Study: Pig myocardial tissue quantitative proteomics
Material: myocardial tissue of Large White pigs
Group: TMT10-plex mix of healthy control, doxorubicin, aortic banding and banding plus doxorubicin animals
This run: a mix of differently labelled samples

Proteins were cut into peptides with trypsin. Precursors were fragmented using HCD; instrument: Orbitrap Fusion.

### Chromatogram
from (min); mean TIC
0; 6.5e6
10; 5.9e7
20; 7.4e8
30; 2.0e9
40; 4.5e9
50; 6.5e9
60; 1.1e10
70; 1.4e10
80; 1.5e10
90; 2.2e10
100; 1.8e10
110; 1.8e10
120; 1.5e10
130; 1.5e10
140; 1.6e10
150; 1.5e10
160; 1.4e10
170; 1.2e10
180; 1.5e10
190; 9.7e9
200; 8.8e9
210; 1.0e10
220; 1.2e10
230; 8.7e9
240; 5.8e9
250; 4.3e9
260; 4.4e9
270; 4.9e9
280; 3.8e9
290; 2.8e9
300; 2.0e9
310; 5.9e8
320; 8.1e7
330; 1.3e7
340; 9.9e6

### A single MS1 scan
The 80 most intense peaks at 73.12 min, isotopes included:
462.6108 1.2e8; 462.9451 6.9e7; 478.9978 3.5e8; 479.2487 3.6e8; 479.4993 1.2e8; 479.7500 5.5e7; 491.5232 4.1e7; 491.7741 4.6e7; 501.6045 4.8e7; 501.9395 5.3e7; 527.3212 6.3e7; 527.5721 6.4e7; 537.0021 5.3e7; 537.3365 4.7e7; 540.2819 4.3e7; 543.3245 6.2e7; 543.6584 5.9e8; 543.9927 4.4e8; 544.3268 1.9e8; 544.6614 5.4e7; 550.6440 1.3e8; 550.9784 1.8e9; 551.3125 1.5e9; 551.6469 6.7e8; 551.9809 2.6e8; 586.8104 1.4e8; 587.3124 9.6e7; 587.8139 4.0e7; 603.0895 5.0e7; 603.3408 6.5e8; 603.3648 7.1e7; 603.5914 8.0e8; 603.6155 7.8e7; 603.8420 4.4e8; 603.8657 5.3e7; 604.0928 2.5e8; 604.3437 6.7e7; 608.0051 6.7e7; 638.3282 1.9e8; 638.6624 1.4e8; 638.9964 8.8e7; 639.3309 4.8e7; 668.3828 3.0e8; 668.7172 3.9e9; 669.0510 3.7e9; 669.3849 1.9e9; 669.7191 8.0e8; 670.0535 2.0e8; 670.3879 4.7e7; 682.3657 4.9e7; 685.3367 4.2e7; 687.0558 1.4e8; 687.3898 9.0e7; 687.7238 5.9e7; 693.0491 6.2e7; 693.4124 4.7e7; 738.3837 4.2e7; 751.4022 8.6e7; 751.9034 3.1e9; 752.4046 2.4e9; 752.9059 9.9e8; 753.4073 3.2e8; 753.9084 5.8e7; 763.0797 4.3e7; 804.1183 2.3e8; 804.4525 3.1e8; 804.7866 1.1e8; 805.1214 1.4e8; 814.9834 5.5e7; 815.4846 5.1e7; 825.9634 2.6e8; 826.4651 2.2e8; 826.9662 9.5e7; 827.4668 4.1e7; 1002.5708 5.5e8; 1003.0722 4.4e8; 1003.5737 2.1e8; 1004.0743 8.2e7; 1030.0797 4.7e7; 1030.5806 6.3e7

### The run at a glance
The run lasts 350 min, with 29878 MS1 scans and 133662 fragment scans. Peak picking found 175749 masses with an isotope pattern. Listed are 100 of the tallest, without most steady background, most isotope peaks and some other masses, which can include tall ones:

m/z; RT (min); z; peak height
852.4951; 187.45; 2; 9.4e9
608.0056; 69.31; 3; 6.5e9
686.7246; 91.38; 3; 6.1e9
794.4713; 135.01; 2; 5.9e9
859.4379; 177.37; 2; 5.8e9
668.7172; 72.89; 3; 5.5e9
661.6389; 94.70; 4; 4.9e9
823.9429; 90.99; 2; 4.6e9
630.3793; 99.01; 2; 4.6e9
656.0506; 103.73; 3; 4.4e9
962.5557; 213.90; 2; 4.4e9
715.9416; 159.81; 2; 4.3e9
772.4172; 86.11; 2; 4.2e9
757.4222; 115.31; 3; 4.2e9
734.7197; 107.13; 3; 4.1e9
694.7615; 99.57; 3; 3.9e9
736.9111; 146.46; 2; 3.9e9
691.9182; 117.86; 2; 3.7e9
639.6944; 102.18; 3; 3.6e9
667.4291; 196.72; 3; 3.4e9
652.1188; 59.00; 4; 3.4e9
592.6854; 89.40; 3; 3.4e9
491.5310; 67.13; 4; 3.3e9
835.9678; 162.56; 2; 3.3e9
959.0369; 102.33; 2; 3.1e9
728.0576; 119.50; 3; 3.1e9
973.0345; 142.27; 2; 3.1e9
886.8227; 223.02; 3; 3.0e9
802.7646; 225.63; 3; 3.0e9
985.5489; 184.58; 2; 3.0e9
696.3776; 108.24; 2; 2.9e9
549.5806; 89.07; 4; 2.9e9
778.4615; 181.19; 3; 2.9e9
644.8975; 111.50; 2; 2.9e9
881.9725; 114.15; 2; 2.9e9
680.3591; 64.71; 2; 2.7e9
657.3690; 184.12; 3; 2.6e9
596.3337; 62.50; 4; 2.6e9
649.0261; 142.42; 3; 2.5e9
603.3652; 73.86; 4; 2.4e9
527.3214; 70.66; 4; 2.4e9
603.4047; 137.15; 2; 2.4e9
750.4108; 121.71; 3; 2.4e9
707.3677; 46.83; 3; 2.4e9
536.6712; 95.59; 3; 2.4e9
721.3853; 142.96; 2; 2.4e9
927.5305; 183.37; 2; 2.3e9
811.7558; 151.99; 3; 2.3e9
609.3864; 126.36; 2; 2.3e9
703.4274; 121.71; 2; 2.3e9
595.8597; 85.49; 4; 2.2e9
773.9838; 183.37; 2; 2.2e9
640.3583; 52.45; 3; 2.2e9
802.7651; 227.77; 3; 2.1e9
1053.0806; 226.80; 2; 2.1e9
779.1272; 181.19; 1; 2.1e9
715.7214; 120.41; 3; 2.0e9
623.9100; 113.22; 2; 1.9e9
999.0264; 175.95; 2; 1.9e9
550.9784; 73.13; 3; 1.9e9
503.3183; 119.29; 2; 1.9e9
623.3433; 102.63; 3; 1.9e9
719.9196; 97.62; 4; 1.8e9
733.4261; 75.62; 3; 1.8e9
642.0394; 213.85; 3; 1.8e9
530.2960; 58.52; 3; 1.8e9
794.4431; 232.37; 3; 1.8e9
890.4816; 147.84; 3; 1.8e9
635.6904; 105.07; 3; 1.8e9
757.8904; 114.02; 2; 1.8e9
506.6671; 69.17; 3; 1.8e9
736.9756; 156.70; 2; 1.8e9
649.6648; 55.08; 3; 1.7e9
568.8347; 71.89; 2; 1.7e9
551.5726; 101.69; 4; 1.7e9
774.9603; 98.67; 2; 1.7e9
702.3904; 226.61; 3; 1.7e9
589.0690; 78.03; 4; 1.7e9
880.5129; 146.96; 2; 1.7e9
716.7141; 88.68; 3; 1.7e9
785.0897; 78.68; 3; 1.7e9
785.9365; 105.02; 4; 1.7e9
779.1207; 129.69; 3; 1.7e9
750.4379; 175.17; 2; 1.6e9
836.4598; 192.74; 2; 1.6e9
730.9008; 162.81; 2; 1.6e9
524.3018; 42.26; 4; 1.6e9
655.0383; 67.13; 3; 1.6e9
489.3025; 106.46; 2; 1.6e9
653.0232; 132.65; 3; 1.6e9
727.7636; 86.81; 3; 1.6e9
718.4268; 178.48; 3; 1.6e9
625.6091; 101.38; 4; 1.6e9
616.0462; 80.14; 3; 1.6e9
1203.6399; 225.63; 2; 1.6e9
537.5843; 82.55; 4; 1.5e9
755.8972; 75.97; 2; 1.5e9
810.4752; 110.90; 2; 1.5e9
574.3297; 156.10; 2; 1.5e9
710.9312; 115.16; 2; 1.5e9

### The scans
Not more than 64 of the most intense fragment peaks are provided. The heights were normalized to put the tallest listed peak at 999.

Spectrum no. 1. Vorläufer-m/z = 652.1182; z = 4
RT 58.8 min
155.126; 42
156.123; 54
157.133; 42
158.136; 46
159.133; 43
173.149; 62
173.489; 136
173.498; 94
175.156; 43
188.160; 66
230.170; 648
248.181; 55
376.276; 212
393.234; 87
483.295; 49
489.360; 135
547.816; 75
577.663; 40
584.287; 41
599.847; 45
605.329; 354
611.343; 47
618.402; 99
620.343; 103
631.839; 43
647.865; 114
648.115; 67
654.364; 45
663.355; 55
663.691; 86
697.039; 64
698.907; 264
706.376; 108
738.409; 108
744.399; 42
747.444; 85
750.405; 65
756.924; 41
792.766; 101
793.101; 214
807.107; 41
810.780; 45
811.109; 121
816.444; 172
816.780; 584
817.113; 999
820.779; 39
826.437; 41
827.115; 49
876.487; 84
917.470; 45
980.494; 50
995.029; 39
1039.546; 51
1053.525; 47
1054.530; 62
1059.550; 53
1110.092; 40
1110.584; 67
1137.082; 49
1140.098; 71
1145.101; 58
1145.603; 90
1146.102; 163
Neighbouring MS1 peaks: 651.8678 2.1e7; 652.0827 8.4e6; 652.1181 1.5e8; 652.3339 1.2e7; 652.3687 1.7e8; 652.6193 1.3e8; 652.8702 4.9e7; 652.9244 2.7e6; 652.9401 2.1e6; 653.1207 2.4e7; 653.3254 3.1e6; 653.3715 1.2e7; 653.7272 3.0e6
Peak identities:
y1	376.276
y2	489.360
y3	618.402
y4	747.444
y5	876.487
y6	1039.546
y7^2+	698.907
y12^3+	738.409
b1	393.234
b4^2+	483.295
b5^2+	547.816
b6^2+	605.329
b9^3+	620.343
b10^3+	663.355
b11^3+	706.376
prec-NH3^4+	647.865
tag ion	230.170
prec-NH3^4+ iso1	648.115
b10^3+ iso1	663.691
Plausible peptides:
- [+229.1629]-YSQK[+229.1629]EDK[+229.1629]YEEEIK[+229.1629]	0.99

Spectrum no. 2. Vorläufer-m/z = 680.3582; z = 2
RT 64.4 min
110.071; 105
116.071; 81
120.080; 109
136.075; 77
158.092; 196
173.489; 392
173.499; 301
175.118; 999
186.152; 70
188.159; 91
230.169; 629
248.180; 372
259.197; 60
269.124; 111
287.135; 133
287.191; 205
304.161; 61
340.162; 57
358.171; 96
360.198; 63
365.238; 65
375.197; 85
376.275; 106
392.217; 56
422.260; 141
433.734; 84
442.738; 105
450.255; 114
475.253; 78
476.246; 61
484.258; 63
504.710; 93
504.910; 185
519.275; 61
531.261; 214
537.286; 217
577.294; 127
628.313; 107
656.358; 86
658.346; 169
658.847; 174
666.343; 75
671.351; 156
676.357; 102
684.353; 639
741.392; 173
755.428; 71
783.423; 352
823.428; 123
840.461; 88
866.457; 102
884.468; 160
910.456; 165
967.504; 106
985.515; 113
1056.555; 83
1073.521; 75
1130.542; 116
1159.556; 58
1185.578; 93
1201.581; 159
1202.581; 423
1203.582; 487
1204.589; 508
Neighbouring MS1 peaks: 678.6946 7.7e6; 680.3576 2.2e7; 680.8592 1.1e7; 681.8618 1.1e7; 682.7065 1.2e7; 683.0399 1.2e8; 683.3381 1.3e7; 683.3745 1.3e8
Peak identities:
y1	175.118
y2	304.161
y3	375.197
y4	476.246
y5	577.294
y6	676.357
y7	823.428
y8	910.456
y9	1073.521
b1	287.191
b2	450.255
b3	537.286
b4	684.353
b5	783.423
b6	884.468
b7	985.515
b8	1056.555
y1-NH3	158.092
y2-NH3	287.135
y3-NH3	358.171
y6-H2O	658.346
b3-H2O	519.275
b4-H2O	666.343
b6-H2O	866.457
b7-H2O	967.504
a1	259.197
a2	422.260
a4	656.358
a5	755.428
prec-H2O^2+	671.351
immonium F	120.080
immonium Y	136.075
tag ion	230.169
Plausible peptides:
- [+229.1629]-GYSFVTTAER	0.99

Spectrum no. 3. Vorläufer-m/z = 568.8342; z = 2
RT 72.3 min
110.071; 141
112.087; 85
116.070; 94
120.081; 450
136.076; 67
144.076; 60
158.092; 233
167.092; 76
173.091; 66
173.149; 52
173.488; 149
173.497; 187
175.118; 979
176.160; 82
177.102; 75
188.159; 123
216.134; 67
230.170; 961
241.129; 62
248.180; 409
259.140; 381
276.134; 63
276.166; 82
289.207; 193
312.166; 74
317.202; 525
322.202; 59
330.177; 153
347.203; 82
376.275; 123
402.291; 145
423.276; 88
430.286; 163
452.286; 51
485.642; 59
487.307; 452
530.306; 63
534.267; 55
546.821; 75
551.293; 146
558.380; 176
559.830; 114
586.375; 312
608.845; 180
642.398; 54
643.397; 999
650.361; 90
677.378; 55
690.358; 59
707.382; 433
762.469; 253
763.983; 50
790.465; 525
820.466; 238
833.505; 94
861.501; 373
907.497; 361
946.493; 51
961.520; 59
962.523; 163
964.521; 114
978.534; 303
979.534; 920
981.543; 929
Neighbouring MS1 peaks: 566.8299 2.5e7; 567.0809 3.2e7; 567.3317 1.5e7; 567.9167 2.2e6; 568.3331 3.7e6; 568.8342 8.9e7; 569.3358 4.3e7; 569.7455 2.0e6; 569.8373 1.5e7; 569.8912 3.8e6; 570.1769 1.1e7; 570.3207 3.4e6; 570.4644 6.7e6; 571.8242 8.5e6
Peak identities:
y1	175.118
y2	276.166
y3	347.203
y5	551.293
y6	650.361
y7	707.382
y8	820.466
b1	317.202
b2	430.286
b3	487.307
b4	586.375
b5	643.397
b6	790.465
b7	861.501
y1-NH3	158.092
y2-NH3	259.140
y3-NH3	330.177
y5-NH3	534.267
y7-NH3	690.358
a1	289.207
a2	402.291
a4	558.380
a6	762.469
a7	833.505
prec-H2O^2+	559.830
internal AT	173.091
internal GFA	276.134
immonium R-NH3	112.087
immonium F	120.081
tag ion	230.170
Plausible peptides:
- [+229.1629]-SIGVGFATR	0.99

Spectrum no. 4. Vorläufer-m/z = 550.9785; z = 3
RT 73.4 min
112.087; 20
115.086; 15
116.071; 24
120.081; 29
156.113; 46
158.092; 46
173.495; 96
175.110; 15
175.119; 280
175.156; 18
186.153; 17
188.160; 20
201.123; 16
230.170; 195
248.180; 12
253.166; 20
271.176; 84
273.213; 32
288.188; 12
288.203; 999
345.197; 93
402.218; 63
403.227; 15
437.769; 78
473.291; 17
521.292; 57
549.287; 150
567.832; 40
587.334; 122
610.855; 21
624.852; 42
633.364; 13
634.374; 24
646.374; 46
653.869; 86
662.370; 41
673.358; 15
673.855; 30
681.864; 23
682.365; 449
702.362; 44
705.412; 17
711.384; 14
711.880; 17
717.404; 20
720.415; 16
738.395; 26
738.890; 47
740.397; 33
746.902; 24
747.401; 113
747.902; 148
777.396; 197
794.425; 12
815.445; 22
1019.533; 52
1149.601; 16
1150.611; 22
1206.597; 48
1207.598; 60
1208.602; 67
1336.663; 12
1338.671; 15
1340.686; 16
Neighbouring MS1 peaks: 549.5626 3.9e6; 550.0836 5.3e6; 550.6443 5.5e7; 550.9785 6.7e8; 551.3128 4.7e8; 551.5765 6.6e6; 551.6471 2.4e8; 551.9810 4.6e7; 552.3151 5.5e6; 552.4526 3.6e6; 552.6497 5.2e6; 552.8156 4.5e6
Peak identities:
y1	175.119
y2	288.203
y3	403.227
y5^2+	437.769
y9^2+	653.869
b1	345.197
b2	402.218
b3	549.287
b4	662.370
b5	777.396
b6^2+	567.832
b7^2+	624.852
b8^2+	682.365
y1-NH3	158.092
y2-NH3	271.176
b8-H2O^2+	673.358
b8-NH3^2+	673.855
a3	521.292
a4	634.374
internal DK[+229.1629]	473.291
internal DK[+229.1629]N	587.334
internal DK[+229.1629]ND	702.362
immonium R-NH3	112.087
immonium F	120.081
tag ion	230.170
Plausible peptides:
- [+229.1629]-DGFIDK[+229.1629]NDLR	0.99

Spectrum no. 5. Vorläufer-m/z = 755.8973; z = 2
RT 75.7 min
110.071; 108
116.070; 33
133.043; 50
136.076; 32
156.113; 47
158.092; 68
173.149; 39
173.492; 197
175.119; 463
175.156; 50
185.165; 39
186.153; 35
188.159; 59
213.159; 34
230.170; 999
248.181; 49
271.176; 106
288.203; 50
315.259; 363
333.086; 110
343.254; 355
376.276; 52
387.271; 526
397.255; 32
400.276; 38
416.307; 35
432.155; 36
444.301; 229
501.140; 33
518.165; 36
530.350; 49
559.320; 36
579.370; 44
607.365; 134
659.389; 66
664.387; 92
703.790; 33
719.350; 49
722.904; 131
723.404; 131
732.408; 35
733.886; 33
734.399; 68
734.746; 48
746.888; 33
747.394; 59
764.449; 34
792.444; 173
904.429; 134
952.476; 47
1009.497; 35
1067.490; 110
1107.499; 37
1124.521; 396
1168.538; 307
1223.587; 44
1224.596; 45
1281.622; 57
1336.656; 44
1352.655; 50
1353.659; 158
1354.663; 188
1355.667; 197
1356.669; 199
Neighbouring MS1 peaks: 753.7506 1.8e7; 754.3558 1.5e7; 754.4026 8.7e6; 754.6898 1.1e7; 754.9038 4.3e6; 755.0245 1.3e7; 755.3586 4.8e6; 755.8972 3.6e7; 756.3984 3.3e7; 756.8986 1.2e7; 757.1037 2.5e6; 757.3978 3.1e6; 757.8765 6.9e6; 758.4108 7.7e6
Peak identities:
y1	175.119
y2	288.203
y3	387.271
y5	559.320
y6	719.350
y8	904.429
y9	1067.490
y10	1168.538
b1	343.254
b2	444.301
b3	607.365
b4	664.387
b5	792.444
b6	952.476
b7	1009.497
b8	1124.521
b9	1223.587
y1-NH3	158.092
y2-NH3	271.176
b8-NH3	1107.499
a1	315.259
a2	416.307
a3	579.370
a5	764.449
prec-H2O^2+	746.888
internal VL-CO	185.165
internal VL	213.159
internal C[+57.0215]GD	333.086
internal C[+57.0215]GDV	432.155
immonium C(cam)	133.043
immonium Y	136.076
tag ion	230.170
b9 iso1	1224.596
Plausible peptides:
- [+229.1629]-ITYGQC[+57.0215]GDVLR	0.99

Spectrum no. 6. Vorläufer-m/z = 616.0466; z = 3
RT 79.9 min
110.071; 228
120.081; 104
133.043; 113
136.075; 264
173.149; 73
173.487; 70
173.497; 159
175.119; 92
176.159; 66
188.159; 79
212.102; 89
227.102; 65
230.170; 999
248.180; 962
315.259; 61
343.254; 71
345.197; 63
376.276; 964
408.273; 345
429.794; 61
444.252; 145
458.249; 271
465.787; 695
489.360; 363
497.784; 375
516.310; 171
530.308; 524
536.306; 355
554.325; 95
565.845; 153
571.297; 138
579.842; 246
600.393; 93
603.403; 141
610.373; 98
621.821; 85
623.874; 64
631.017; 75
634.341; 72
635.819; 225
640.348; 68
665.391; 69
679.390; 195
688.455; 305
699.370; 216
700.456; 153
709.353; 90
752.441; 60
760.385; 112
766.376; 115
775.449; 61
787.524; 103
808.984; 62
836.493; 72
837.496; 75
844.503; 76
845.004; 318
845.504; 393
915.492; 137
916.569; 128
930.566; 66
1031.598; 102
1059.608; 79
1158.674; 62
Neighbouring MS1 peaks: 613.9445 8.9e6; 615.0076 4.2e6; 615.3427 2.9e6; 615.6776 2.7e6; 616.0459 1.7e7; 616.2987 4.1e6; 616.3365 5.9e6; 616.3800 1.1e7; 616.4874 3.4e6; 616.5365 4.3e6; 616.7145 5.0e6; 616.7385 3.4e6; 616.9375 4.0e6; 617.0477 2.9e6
Peak identities:
y1	376.276
y2	489.360
y4	688.455
y5	787.524
y6	916.569
y7	1031.598
y9^2+	752.441
b1	343.254
b3^2+	408.273
b4	930.566
b4^2+	465.787
b5	1059.608
b5^2+	530.308
b6	1158.674
b6^2+	579.842
b8^2+	679.390
y3-NH3	600.393
a1	315.259
prec-NH3^3+	610.373
tag ion	230.170
Plausible peptides:
- [+229.1629]-LK[+229.1629]DDEVAQLK[+229.1629]	0.99

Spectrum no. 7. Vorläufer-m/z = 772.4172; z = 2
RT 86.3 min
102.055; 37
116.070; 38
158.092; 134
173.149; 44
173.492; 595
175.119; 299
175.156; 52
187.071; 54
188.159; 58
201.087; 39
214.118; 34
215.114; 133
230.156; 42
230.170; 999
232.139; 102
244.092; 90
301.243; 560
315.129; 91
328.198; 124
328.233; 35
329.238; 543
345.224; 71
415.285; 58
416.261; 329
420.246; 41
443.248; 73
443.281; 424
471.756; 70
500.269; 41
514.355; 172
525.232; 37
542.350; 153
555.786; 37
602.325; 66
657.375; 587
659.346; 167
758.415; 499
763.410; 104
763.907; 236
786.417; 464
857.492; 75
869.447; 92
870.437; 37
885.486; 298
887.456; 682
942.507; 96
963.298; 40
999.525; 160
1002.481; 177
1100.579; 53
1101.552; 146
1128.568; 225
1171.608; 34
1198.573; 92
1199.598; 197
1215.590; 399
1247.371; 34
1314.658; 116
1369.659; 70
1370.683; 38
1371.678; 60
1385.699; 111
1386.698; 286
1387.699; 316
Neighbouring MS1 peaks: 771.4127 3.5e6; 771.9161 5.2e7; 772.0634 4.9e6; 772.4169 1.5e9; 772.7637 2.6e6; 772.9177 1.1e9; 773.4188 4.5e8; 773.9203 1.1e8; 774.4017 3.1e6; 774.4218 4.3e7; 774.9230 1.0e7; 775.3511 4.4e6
Peak identities:
y1	175.119
y2	232.139
y3	345.224
y4	416.261
y6	602.325
y7	659.346
y8	758.415
y9	887.456
y10	1002.481
y11	1101.552
y12	1215.590
b1	329.238
b2	443.281
b3	542.350
b4	657.375
b5	786.417
b6	885.486
b7	942.507
b8	999.525
b9	1128.568
b10	1199.598
y1-NH3	158.092
y2-NH3	215.114
y3-NH3	328.198
y9-H2O	869.447
y9-NH3	870.437
y12-NH3	1198.573
a1	301.243
a2	415.285
a3	514.355
a6	857.492
a9	1100.579
a10	1171.608
prec-H2O^2+	763.410
prec-NH3^2+	763.907
internal GE	187.071
internal EA	201.087
internal NV	214.118
internal GGE	244.092
internal GGEA	315.129
immonium E	102.055
tag ion	230.170
Plausible peptides:
- [+229.1629]-VNVDEVGGEALGR	0.99

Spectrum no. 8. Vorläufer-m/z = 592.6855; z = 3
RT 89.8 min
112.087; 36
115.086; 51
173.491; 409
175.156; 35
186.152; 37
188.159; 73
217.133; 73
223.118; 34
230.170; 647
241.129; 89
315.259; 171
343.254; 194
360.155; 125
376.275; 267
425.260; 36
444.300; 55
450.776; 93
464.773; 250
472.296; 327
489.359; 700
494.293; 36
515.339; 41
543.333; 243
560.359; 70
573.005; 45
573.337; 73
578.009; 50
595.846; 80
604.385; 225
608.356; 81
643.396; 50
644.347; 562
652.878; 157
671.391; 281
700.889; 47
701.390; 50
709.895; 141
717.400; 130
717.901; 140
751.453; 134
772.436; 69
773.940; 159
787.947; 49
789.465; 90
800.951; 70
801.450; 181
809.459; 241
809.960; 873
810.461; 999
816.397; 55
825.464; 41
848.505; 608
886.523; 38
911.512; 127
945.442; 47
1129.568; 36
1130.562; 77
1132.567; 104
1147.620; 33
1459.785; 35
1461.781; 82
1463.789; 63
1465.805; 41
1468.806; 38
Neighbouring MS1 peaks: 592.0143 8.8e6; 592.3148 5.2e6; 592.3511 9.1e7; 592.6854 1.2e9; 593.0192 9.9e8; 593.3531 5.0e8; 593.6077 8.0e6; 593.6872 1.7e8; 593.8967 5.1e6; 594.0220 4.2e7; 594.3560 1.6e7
Peak identities:
y1	376.275
y2	489.359
y3	604.385
y4	751.453
y5	848.505
y9^2+	652.878
y10^2+	717.400
b1	343.254
b2	472.296
b3	543.333
b4	671.391
b5	772.436
b6^2+	464.773
b9^2+	644.347
b10^2+	700.889
y6-NH3^2+	494.293
y8-H2O^2+	608.356
b6-NH3	911.512
a1	315.259
a2	444.300
a3	515.339
a4	643.396
internal PFD	360.155
immonium R-NH3	112.087
tag ion	230.170
b10^2+ iso1	701.390
y10^2+ iso1	717.901
Plausible peptides:
- [+229.1629]-LEAQTRPFDLK[+229.1629]	0.99

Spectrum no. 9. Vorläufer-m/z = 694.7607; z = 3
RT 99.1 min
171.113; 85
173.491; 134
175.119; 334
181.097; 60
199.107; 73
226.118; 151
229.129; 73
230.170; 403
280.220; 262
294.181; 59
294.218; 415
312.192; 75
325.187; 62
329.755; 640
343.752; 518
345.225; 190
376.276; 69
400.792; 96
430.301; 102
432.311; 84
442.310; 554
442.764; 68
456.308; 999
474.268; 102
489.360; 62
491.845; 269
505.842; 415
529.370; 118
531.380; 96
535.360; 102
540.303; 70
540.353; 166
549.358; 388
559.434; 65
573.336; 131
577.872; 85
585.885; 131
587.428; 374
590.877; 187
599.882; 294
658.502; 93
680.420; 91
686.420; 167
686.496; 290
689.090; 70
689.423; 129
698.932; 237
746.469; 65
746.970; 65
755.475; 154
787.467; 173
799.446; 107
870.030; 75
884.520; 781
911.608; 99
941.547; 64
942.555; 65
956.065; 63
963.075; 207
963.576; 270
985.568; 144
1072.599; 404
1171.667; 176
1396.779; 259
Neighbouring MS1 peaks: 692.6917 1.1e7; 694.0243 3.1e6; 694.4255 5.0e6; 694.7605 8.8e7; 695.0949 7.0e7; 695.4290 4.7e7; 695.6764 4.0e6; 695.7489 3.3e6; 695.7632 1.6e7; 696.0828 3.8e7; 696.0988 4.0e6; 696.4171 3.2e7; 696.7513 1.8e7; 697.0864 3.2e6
Peak identities:
y1	175.119
y3	345.225
y4	474.268
y5	573.336
y6	686.420
y7	787.467
y8	884.520
y8^2+	442.764
y9	985.568
y10	1072.599
y11	1171.667
y13	1396.779
b1	587.428
b1^2+	294.218
b2	686.496
b2^2+	343.752
b4	911.608
b4^2+	456.308
b5^2+	505.842
b6^2+	549.358
b7^2+	599.882
b9^2+	698.932
b10^2+	755.475
y2-NH3	229.129
b6-H2O^2+	540.353
b7-H2O^2+	590.877
b10-H2O^2+	746.469
a1	559.434
a2	658.502
prec-NH3^3+	689.090
internal VA	171.113
internal TP-H2O	181.097
internal TP	199.107
internal PQ	226.118
internal PTL-H2O	294.181
internal PTL	312.192
internal VPQ	325.187
internal PTLVE	540.303
tag ion	230.170
prec-NH3^3+ iso1	689.423
b10-H2O^2+ iso1	746.970
Plausible peptides:
- [+229.1629]-K[+229.1629]VPQVSTPTLVEVAR	0.99

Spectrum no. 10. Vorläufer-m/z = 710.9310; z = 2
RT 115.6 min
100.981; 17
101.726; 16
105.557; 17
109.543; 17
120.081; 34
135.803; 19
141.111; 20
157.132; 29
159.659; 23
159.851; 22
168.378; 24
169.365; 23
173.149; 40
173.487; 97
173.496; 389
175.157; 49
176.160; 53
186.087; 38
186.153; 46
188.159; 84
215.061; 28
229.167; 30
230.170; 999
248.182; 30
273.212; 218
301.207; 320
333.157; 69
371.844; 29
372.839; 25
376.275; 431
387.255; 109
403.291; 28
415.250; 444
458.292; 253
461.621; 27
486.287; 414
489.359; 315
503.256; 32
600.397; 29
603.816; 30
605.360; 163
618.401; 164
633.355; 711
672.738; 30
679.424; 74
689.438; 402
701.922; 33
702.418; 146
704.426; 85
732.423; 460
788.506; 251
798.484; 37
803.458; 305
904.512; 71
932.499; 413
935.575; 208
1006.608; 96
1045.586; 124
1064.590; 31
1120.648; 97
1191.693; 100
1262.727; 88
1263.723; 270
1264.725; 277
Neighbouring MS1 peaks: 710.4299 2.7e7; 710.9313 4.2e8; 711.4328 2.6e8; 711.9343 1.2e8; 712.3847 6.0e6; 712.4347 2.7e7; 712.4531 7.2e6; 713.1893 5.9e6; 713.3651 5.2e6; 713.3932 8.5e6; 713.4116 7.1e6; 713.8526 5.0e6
Peak identities:
y1	376.275
y2	489.359
y3	618.401
y4	689.438
y5	788.506
y6	935.575
y7	1006.608
y8	1120.648
b1	301.207
b2	415.250
b3	486.287
b4	633.355
b5	732.423
b6	803.458
b7	932.499
b8	1045.586
a1	273.212
a2	387.255
a3	458.292
a4	605.360
a5	704.426
a7	904.512
prec-H2O^2+	701.922
prec-NH3^2+	702.418
internal NA	186.087
internal NAF	333.157
immonium F	120.081
tag ion	230.170
Plausible peptides:
- [+229.1629]-ANAFVAELK[+229.1629]	0.99

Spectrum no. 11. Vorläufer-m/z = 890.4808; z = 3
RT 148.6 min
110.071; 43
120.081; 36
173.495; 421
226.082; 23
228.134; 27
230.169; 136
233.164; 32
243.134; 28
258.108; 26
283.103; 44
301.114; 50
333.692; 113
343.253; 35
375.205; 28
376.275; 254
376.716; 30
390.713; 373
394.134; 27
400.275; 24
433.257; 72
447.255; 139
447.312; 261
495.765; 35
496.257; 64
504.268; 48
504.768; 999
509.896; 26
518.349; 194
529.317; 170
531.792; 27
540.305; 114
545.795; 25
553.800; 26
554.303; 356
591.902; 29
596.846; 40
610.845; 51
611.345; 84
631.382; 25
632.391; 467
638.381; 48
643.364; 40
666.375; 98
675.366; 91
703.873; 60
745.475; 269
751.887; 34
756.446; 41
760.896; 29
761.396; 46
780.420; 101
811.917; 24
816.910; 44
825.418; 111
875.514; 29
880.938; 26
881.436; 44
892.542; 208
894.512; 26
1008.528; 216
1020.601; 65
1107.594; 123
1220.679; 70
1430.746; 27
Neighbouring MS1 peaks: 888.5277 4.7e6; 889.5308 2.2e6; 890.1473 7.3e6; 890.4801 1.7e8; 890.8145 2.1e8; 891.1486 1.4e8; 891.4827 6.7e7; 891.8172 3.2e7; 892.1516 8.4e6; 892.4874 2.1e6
Peak identities:
y1	376.275
y2	447.312
y3	518.349
y4	632.391
y5	745.475
y6	892.542
y7	1020.601
b1	343.253
b2	400.275
b3	529.317
b4	666.375
b4^2+	333.692
b5	780.420
b5^2+	390.713
b6^2+	447.255
b7	1008.528
b7^2+	504.768
b8	1107.594
b8^2+	554.303
b9	1220.679
b9^2+	610.845
b10^2+	675.366
b11^2+	703.873
b12^2+	760.896
b13^2+	825.418
y6-NH3	875.514
b7-H2O^2+	495.765
b7-NH3^2+	496.257
b12-H2O^2+	751.887
b13-NH3^2+	816.910
b14-NH3^2+	880.938
a4	638.381
internal NI	228.134
internal LE	243.134
internal EQ	258.108
internal EGN-H2O	283.103
internal EGN	301.114
internal FIN	375.205
immonium H	110.071
immonium F	120.081
tag ion	230.169
b12^2+ iso1	761.396
b14-NH3^2+ iso1	881.436
Plausible peptides:
- [+229.1629]-LGEHNIDVLEGNEQFINAAK[+229.1629]	0.99

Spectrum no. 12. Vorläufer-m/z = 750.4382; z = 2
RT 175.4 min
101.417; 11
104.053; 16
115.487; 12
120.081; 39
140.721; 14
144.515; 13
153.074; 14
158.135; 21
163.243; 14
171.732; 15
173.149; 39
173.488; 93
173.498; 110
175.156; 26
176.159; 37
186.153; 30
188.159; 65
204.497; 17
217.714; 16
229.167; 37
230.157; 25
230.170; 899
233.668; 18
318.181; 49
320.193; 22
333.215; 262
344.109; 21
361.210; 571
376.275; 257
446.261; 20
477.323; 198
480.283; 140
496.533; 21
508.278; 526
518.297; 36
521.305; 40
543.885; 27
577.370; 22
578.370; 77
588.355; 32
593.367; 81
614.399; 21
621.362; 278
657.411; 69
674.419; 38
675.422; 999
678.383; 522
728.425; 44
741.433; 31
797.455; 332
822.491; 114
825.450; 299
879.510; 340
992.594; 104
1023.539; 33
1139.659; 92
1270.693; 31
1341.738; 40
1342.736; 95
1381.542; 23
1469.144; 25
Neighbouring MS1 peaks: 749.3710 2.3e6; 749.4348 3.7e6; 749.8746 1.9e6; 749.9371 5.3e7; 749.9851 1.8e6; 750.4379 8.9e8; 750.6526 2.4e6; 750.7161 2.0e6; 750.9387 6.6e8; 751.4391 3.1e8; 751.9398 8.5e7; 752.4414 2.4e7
Peak identities:
y1	376.275
y2	477.323
y3	578.370
y4	675.422
y5	822.491
y6	879.510
y7	992.594
y8	1139.659
b1	361.210
b2	508.278
b3	621.362
b4	678.383
b5	825.450
y4-H2O	657.411
a1	333.215
a2	480.283
a3	593.367
a5	797.455
prec-H2O^2+	741.433
internal FLG	318.181
immonium M	104.053
immonium F	120.081
tag ion	230.170
Plausible peptides:
- [+229.1629]-MFLGFPTTK[+229.1629]	0.99

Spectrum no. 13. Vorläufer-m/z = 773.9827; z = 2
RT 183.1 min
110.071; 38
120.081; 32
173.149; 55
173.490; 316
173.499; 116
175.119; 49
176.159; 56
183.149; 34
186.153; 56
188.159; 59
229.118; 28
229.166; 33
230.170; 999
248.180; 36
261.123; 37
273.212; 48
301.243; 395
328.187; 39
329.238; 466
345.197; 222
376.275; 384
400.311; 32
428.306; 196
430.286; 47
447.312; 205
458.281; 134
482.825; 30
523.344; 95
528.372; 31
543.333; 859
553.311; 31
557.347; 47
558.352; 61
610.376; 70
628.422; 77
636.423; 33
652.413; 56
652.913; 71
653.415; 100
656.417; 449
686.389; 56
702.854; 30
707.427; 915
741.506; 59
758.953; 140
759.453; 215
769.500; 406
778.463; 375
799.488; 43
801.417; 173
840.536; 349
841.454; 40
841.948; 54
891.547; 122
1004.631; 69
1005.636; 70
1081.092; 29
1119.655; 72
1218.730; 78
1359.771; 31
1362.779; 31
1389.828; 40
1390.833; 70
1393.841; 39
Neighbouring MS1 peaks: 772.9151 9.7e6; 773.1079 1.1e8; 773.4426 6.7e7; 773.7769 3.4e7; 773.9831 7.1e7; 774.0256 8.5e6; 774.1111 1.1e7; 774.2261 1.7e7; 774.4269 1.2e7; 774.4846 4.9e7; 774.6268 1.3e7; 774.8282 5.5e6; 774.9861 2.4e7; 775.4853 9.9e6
Peak identities:
y1	376.275
y2	447.312
y3	610.376
y4	707.427
y5	778.463
y6	891.547
y7	1004.631
y8	1119.655
y9	1218.730
b1	329.238
b2	428.306
b3	543.333
b4	656.417
b5	769.500
b6	840.536
y2-NH3	430.286
a1	301.243
a2	400.311
a4	628.422
a5	741.506
internal DL	229.118
internal PY	261.123
internal VDL	328.187
tag ion	230.170
y7 iso1	1005.636
Plausible peptides:
- [+229.1629]-VVDLLAPYAK[+229.1629]	0.99
Further peaks fit a co-eluting peptide: [+229.1629]-DIVEDPDK[+229.1629]FYIFK[+229.1629], 3+, precursor 772.78. Ions: b2 458.281, y2 523.344, b3 557.347, y3 636.423, b4 686.389, y4 799.488, b5 801.417

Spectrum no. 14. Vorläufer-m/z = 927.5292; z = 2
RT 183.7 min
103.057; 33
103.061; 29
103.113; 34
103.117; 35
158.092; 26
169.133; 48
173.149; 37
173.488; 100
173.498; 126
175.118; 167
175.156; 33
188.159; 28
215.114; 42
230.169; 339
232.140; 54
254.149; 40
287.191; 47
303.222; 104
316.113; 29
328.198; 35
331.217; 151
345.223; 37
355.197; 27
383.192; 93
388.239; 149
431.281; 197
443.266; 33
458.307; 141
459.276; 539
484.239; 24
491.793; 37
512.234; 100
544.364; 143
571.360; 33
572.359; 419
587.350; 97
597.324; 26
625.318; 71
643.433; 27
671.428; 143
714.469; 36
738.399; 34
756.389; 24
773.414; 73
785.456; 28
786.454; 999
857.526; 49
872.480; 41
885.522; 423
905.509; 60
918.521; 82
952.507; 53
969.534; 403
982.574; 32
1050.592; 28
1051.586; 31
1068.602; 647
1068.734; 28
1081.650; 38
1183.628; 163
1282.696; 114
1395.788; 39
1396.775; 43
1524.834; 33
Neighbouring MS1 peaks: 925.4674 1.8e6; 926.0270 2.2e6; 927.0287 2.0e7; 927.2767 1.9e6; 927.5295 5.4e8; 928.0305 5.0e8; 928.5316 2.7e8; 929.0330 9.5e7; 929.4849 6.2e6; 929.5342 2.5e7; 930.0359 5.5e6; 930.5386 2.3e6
Peak identities:
y1	175.118
y2	232.140
y3	345.223
y4	458.307
y5	587.350
y7	773.414
y8	872.480
y9	969.534
y10	1068.602
y11	1183.628
y12	1282.696
y13	1395.788
b1	331.217
b2	388.239
b3	459.276
b4	572.359
b5	671.428
b6	786.454
b7	885.522
b8	982.574
b9	1081.650
y1-NH3	158.092
y2-NH3	215.114
y3-NH3	328.198
y7-NH3	756.389
y9-NH3	952.507
y10-H2O	1050.592
a1	303.222
a3	431.281
a4	544.364
a5	643.433
a7	857.526
prec-H2O^2+	918.521
internal PVG	254.149
internal GEE	316.113
internal PVGE	383.192
internal PVGEE	512.234
internal PVGEEL	625.318
tag ion	230.169
Plausible peptides:
- [+229.1629]-TGAIVDVPVGEELLGR	0.99

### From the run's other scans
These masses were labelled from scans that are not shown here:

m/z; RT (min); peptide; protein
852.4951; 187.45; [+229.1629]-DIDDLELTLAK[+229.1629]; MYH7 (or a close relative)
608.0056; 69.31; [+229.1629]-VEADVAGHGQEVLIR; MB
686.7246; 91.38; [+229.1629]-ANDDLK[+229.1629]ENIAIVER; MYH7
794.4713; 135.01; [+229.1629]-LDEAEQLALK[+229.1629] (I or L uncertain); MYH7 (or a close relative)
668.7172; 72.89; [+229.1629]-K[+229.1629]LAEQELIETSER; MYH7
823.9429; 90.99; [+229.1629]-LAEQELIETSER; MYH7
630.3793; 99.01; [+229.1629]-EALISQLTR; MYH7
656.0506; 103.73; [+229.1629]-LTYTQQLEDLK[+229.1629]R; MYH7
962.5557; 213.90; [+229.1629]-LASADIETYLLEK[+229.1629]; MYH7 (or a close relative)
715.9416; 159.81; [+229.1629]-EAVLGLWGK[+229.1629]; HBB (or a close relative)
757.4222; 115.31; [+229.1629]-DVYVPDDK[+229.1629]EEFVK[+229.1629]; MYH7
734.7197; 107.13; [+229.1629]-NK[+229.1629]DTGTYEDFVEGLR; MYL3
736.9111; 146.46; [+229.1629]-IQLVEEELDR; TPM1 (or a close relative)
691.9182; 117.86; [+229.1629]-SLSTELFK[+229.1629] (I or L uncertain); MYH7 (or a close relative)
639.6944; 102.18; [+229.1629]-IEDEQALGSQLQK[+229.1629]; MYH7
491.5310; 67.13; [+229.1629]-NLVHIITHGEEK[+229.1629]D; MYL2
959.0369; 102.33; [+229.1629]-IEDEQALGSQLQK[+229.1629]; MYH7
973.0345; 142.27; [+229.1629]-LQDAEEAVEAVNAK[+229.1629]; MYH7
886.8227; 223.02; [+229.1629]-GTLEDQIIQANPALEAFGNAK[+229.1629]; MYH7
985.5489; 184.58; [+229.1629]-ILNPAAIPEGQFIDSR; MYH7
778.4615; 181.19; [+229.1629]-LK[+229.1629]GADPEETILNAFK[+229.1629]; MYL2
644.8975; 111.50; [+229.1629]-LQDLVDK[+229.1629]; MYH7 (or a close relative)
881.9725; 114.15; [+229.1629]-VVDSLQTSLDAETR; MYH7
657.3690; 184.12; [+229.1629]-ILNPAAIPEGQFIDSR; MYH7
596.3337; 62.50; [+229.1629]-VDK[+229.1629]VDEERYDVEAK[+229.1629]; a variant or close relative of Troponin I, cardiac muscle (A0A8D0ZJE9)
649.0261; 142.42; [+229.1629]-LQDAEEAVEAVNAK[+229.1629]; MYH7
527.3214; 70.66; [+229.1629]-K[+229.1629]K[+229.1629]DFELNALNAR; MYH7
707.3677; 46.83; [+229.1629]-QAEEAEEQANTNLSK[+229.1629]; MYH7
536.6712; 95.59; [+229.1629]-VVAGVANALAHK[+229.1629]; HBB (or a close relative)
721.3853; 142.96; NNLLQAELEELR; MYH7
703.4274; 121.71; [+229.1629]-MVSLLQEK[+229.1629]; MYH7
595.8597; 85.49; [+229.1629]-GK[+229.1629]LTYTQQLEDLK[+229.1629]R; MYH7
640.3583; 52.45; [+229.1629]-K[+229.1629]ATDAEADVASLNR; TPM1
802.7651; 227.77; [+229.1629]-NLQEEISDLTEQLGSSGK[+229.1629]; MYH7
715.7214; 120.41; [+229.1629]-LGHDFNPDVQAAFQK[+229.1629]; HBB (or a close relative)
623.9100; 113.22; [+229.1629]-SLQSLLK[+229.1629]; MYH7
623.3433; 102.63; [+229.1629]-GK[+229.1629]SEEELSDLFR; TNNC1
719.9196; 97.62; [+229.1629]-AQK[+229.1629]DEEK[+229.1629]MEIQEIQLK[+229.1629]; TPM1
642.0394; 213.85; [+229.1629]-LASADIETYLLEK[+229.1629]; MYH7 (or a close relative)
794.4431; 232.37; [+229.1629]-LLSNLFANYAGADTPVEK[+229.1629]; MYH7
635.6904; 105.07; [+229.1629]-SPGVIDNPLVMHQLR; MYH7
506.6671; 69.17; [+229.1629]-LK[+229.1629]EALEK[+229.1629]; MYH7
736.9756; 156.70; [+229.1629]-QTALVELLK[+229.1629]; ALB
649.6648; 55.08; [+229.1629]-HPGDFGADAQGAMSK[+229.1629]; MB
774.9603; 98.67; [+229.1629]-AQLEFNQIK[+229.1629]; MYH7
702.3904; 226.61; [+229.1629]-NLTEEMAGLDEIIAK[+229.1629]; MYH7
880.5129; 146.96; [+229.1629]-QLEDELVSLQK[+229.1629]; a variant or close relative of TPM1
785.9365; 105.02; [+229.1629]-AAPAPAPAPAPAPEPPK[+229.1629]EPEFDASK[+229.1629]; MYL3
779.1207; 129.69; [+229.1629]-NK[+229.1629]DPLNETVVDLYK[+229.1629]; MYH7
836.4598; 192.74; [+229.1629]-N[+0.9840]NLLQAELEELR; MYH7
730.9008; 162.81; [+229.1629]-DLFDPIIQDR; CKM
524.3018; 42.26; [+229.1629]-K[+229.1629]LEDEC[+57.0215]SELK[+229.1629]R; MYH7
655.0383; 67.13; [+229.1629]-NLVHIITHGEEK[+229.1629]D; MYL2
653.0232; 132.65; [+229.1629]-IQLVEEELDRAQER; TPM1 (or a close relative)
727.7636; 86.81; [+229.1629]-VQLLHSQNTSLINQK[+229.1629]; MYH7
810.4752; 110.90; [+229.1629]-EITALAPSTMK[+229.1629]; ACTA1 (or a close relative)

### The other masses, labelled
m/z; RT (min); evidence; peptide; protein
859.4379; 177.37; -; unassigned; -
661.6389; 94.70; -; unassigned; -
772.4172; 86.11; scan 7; [+229.1629]-VNVDEVGGEALGR; HBB (or a close relative)
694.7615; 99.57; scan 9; [+229.1629]-K[+229.1629]VPQVSTPTLVEVAR; ALB
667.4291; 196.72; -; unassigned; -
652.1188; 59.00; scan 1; [+229.1629]-YSQK[+229.1629]EDK[+229.1629]YEEEIK[+229.1629]; TPM1
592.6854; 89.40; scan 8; [+229.1629]-LEAQTRPFDLK[+229.1629]; MYH7
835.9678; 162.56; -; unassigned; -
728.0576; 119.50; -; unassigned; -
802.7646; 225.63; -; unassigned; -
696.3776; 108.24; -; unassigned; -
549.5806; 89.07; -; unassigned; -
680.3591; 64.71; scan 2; [+229.1629]-GYSFVTTAER; ACTA1
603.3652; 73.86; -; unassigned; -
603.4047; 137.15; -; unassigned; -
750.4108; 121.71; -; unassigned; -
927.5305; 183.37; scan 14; [+229.1629]-TGAIVDVPVGEELLGR; ATP5F1A
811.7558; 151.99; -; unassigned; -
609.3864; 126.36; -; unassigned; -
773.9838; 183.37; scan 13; [+229.1629]-VVDLLAPYAK[+229.1629]; ATP5F1B
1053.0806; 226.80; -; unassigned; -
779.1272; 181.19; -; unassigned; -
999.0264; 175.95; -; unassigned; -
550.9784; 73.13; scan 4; [+229.1629]-DGFIDK[+229.1629]NDLR; MYL2
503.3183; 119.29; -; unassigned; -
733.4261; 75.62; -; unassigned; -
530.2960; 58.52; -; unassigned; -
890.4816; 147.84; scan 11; [+229.1629]-LGEHNIDVLEGNEQFINAAK[+229.1629]; Trypsin (P00761)
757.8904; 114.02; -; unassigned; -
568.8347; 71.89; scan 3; [+229.1629]-SIGVGFATR; FABP3
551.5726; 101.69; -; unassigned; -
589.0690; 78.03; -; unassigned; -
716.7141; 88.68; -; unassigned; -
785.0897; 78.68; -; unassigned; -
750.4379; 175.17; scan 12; [+229.1629]-MFLGFPTTK[+229.1629]; HBA (or a close relative)
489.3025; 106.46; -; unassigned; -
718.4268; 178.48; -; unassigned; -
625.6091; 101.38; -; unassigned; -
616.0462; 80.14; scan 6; [+229.1629]-LK[+229.1629]DDEVAQLK[+229.1629]; LDHB
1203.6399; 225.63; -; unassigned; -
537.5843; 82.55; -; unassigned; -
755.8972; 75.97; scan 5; [+229.1629]-ITYGQC[+57.0215]GDVLR; MYL3
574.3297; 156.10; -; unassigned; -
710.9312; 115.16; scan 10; [+229.1629]-ANAFVAELK[+229.1629]; MDH2

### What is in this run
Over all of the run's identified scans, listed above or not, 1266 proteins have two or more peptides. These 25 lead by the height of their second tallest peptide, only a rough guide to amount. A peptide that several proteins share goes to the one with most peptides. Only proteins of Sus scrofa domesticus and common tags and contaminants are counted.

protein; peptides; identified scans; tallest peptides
Myosin-7 (MYH7, P79293); 342; 5270; 9.4e9 6.5e9 6.1e9
Hemoglobin subunit beta (HBB, P02067); 21; 278; 4.3e9 4.2e9 2.4e9
Actin, alpha skeletal muscle (ACTA1, P68137); 65; 1286; 5.5e9 3.7e9 2.7e9
Tropomyosin alpha-1 chain (TPM1, P42639); 59; 376; 3.9e9 3.4e9 2.2e9
MYL2 (MYL2, Q8MHY0); 39; 759; 3.3e9 2.9e9 1.9e9
Albumin (ALB, P08835); 53; 233; 3.9e9 1.8e9 1.6e9
Myoglobin (MB, P02189); 30; 324; 6.5e9 1.7e9 1.2e9
Myosin light chain 3 (MYL3, A0A8D1E7N7); 23; 322; 4.1e9 1.7e9 1.5e9
Malate dehydrogenase, mitochondrial (MDH2, P00346); 26; 192; 1.5e9 1.5e9 1.4e9
Troponin I, cardiac muscle (A0A8D0ZJE9); 18; 209; 2.6e9 1.4e9 1.2e9
ATP synthase F(1) complex subunit alpha, mitochondrial (ATP5F1A, P80021); 50; 641; 2.3e9 1.3e9 1.3e9
ATP synthase subunit beta (ATP5F1B, K7GLT8); 52; 454; 2.2e9 1.3e9 1.3e9
Desmin (DES, P02540); 53; 344; 1.5e9 1.3e9 1.1e9
Glyceraldehyde-3-phosphate dehydrogenase (GAPDH, P00355); 31; 269; 1.3e9 1.3e9 7.3e8
ADP/ATP translocase (SLC25A4, A0A4X1VRN7); 24; 227; 1.4e9 1.3e9 9.7e8
Troponin T, cardiac muscle (Tnnt2, H8WGD3); 24; 175; 2.4e9 1.3e9 8.6e8
Creatine kinase M-type (CKM, Q5XLD3); 31; 453; 1.6e9 1.2e9 1.1e9
F-actin cross-linking protein (ACTN2, F1RHL9); 94; 627; 1.1e9 1.0e9 8.9e8
Troponin C, slow skeletal and cardiac muscles (TNNC1, P63317); 17; 462; 1.9e9 1.0e9 5.3e8
L-lactate dehydrogenase B chain (LDHB, P00336); 20; 197; 1.6e9 9.4e8 8.8e8
Fatty acid-binding protein, heart (FABP3, O02772); 12; 59; 1.7e9 8.3e8 4.4e8
Myosin-binding protein C, cardiac-type (A0A8D0S2S8); 96; 424; 1.0e9 7.3e8 7.0e8
Hemoglobin subunit alpha (HBA, P01965); 15; 129; 1.6e9 7.0e8 5.7e8
Histone H4 (P62802); 10; 40; 1.0e9 6.8e8 4.8e8
Aconitate hydratase, mitochondrial (ACO2, P16276); 47; 296; 7.9e8 6.6e8 3.8e8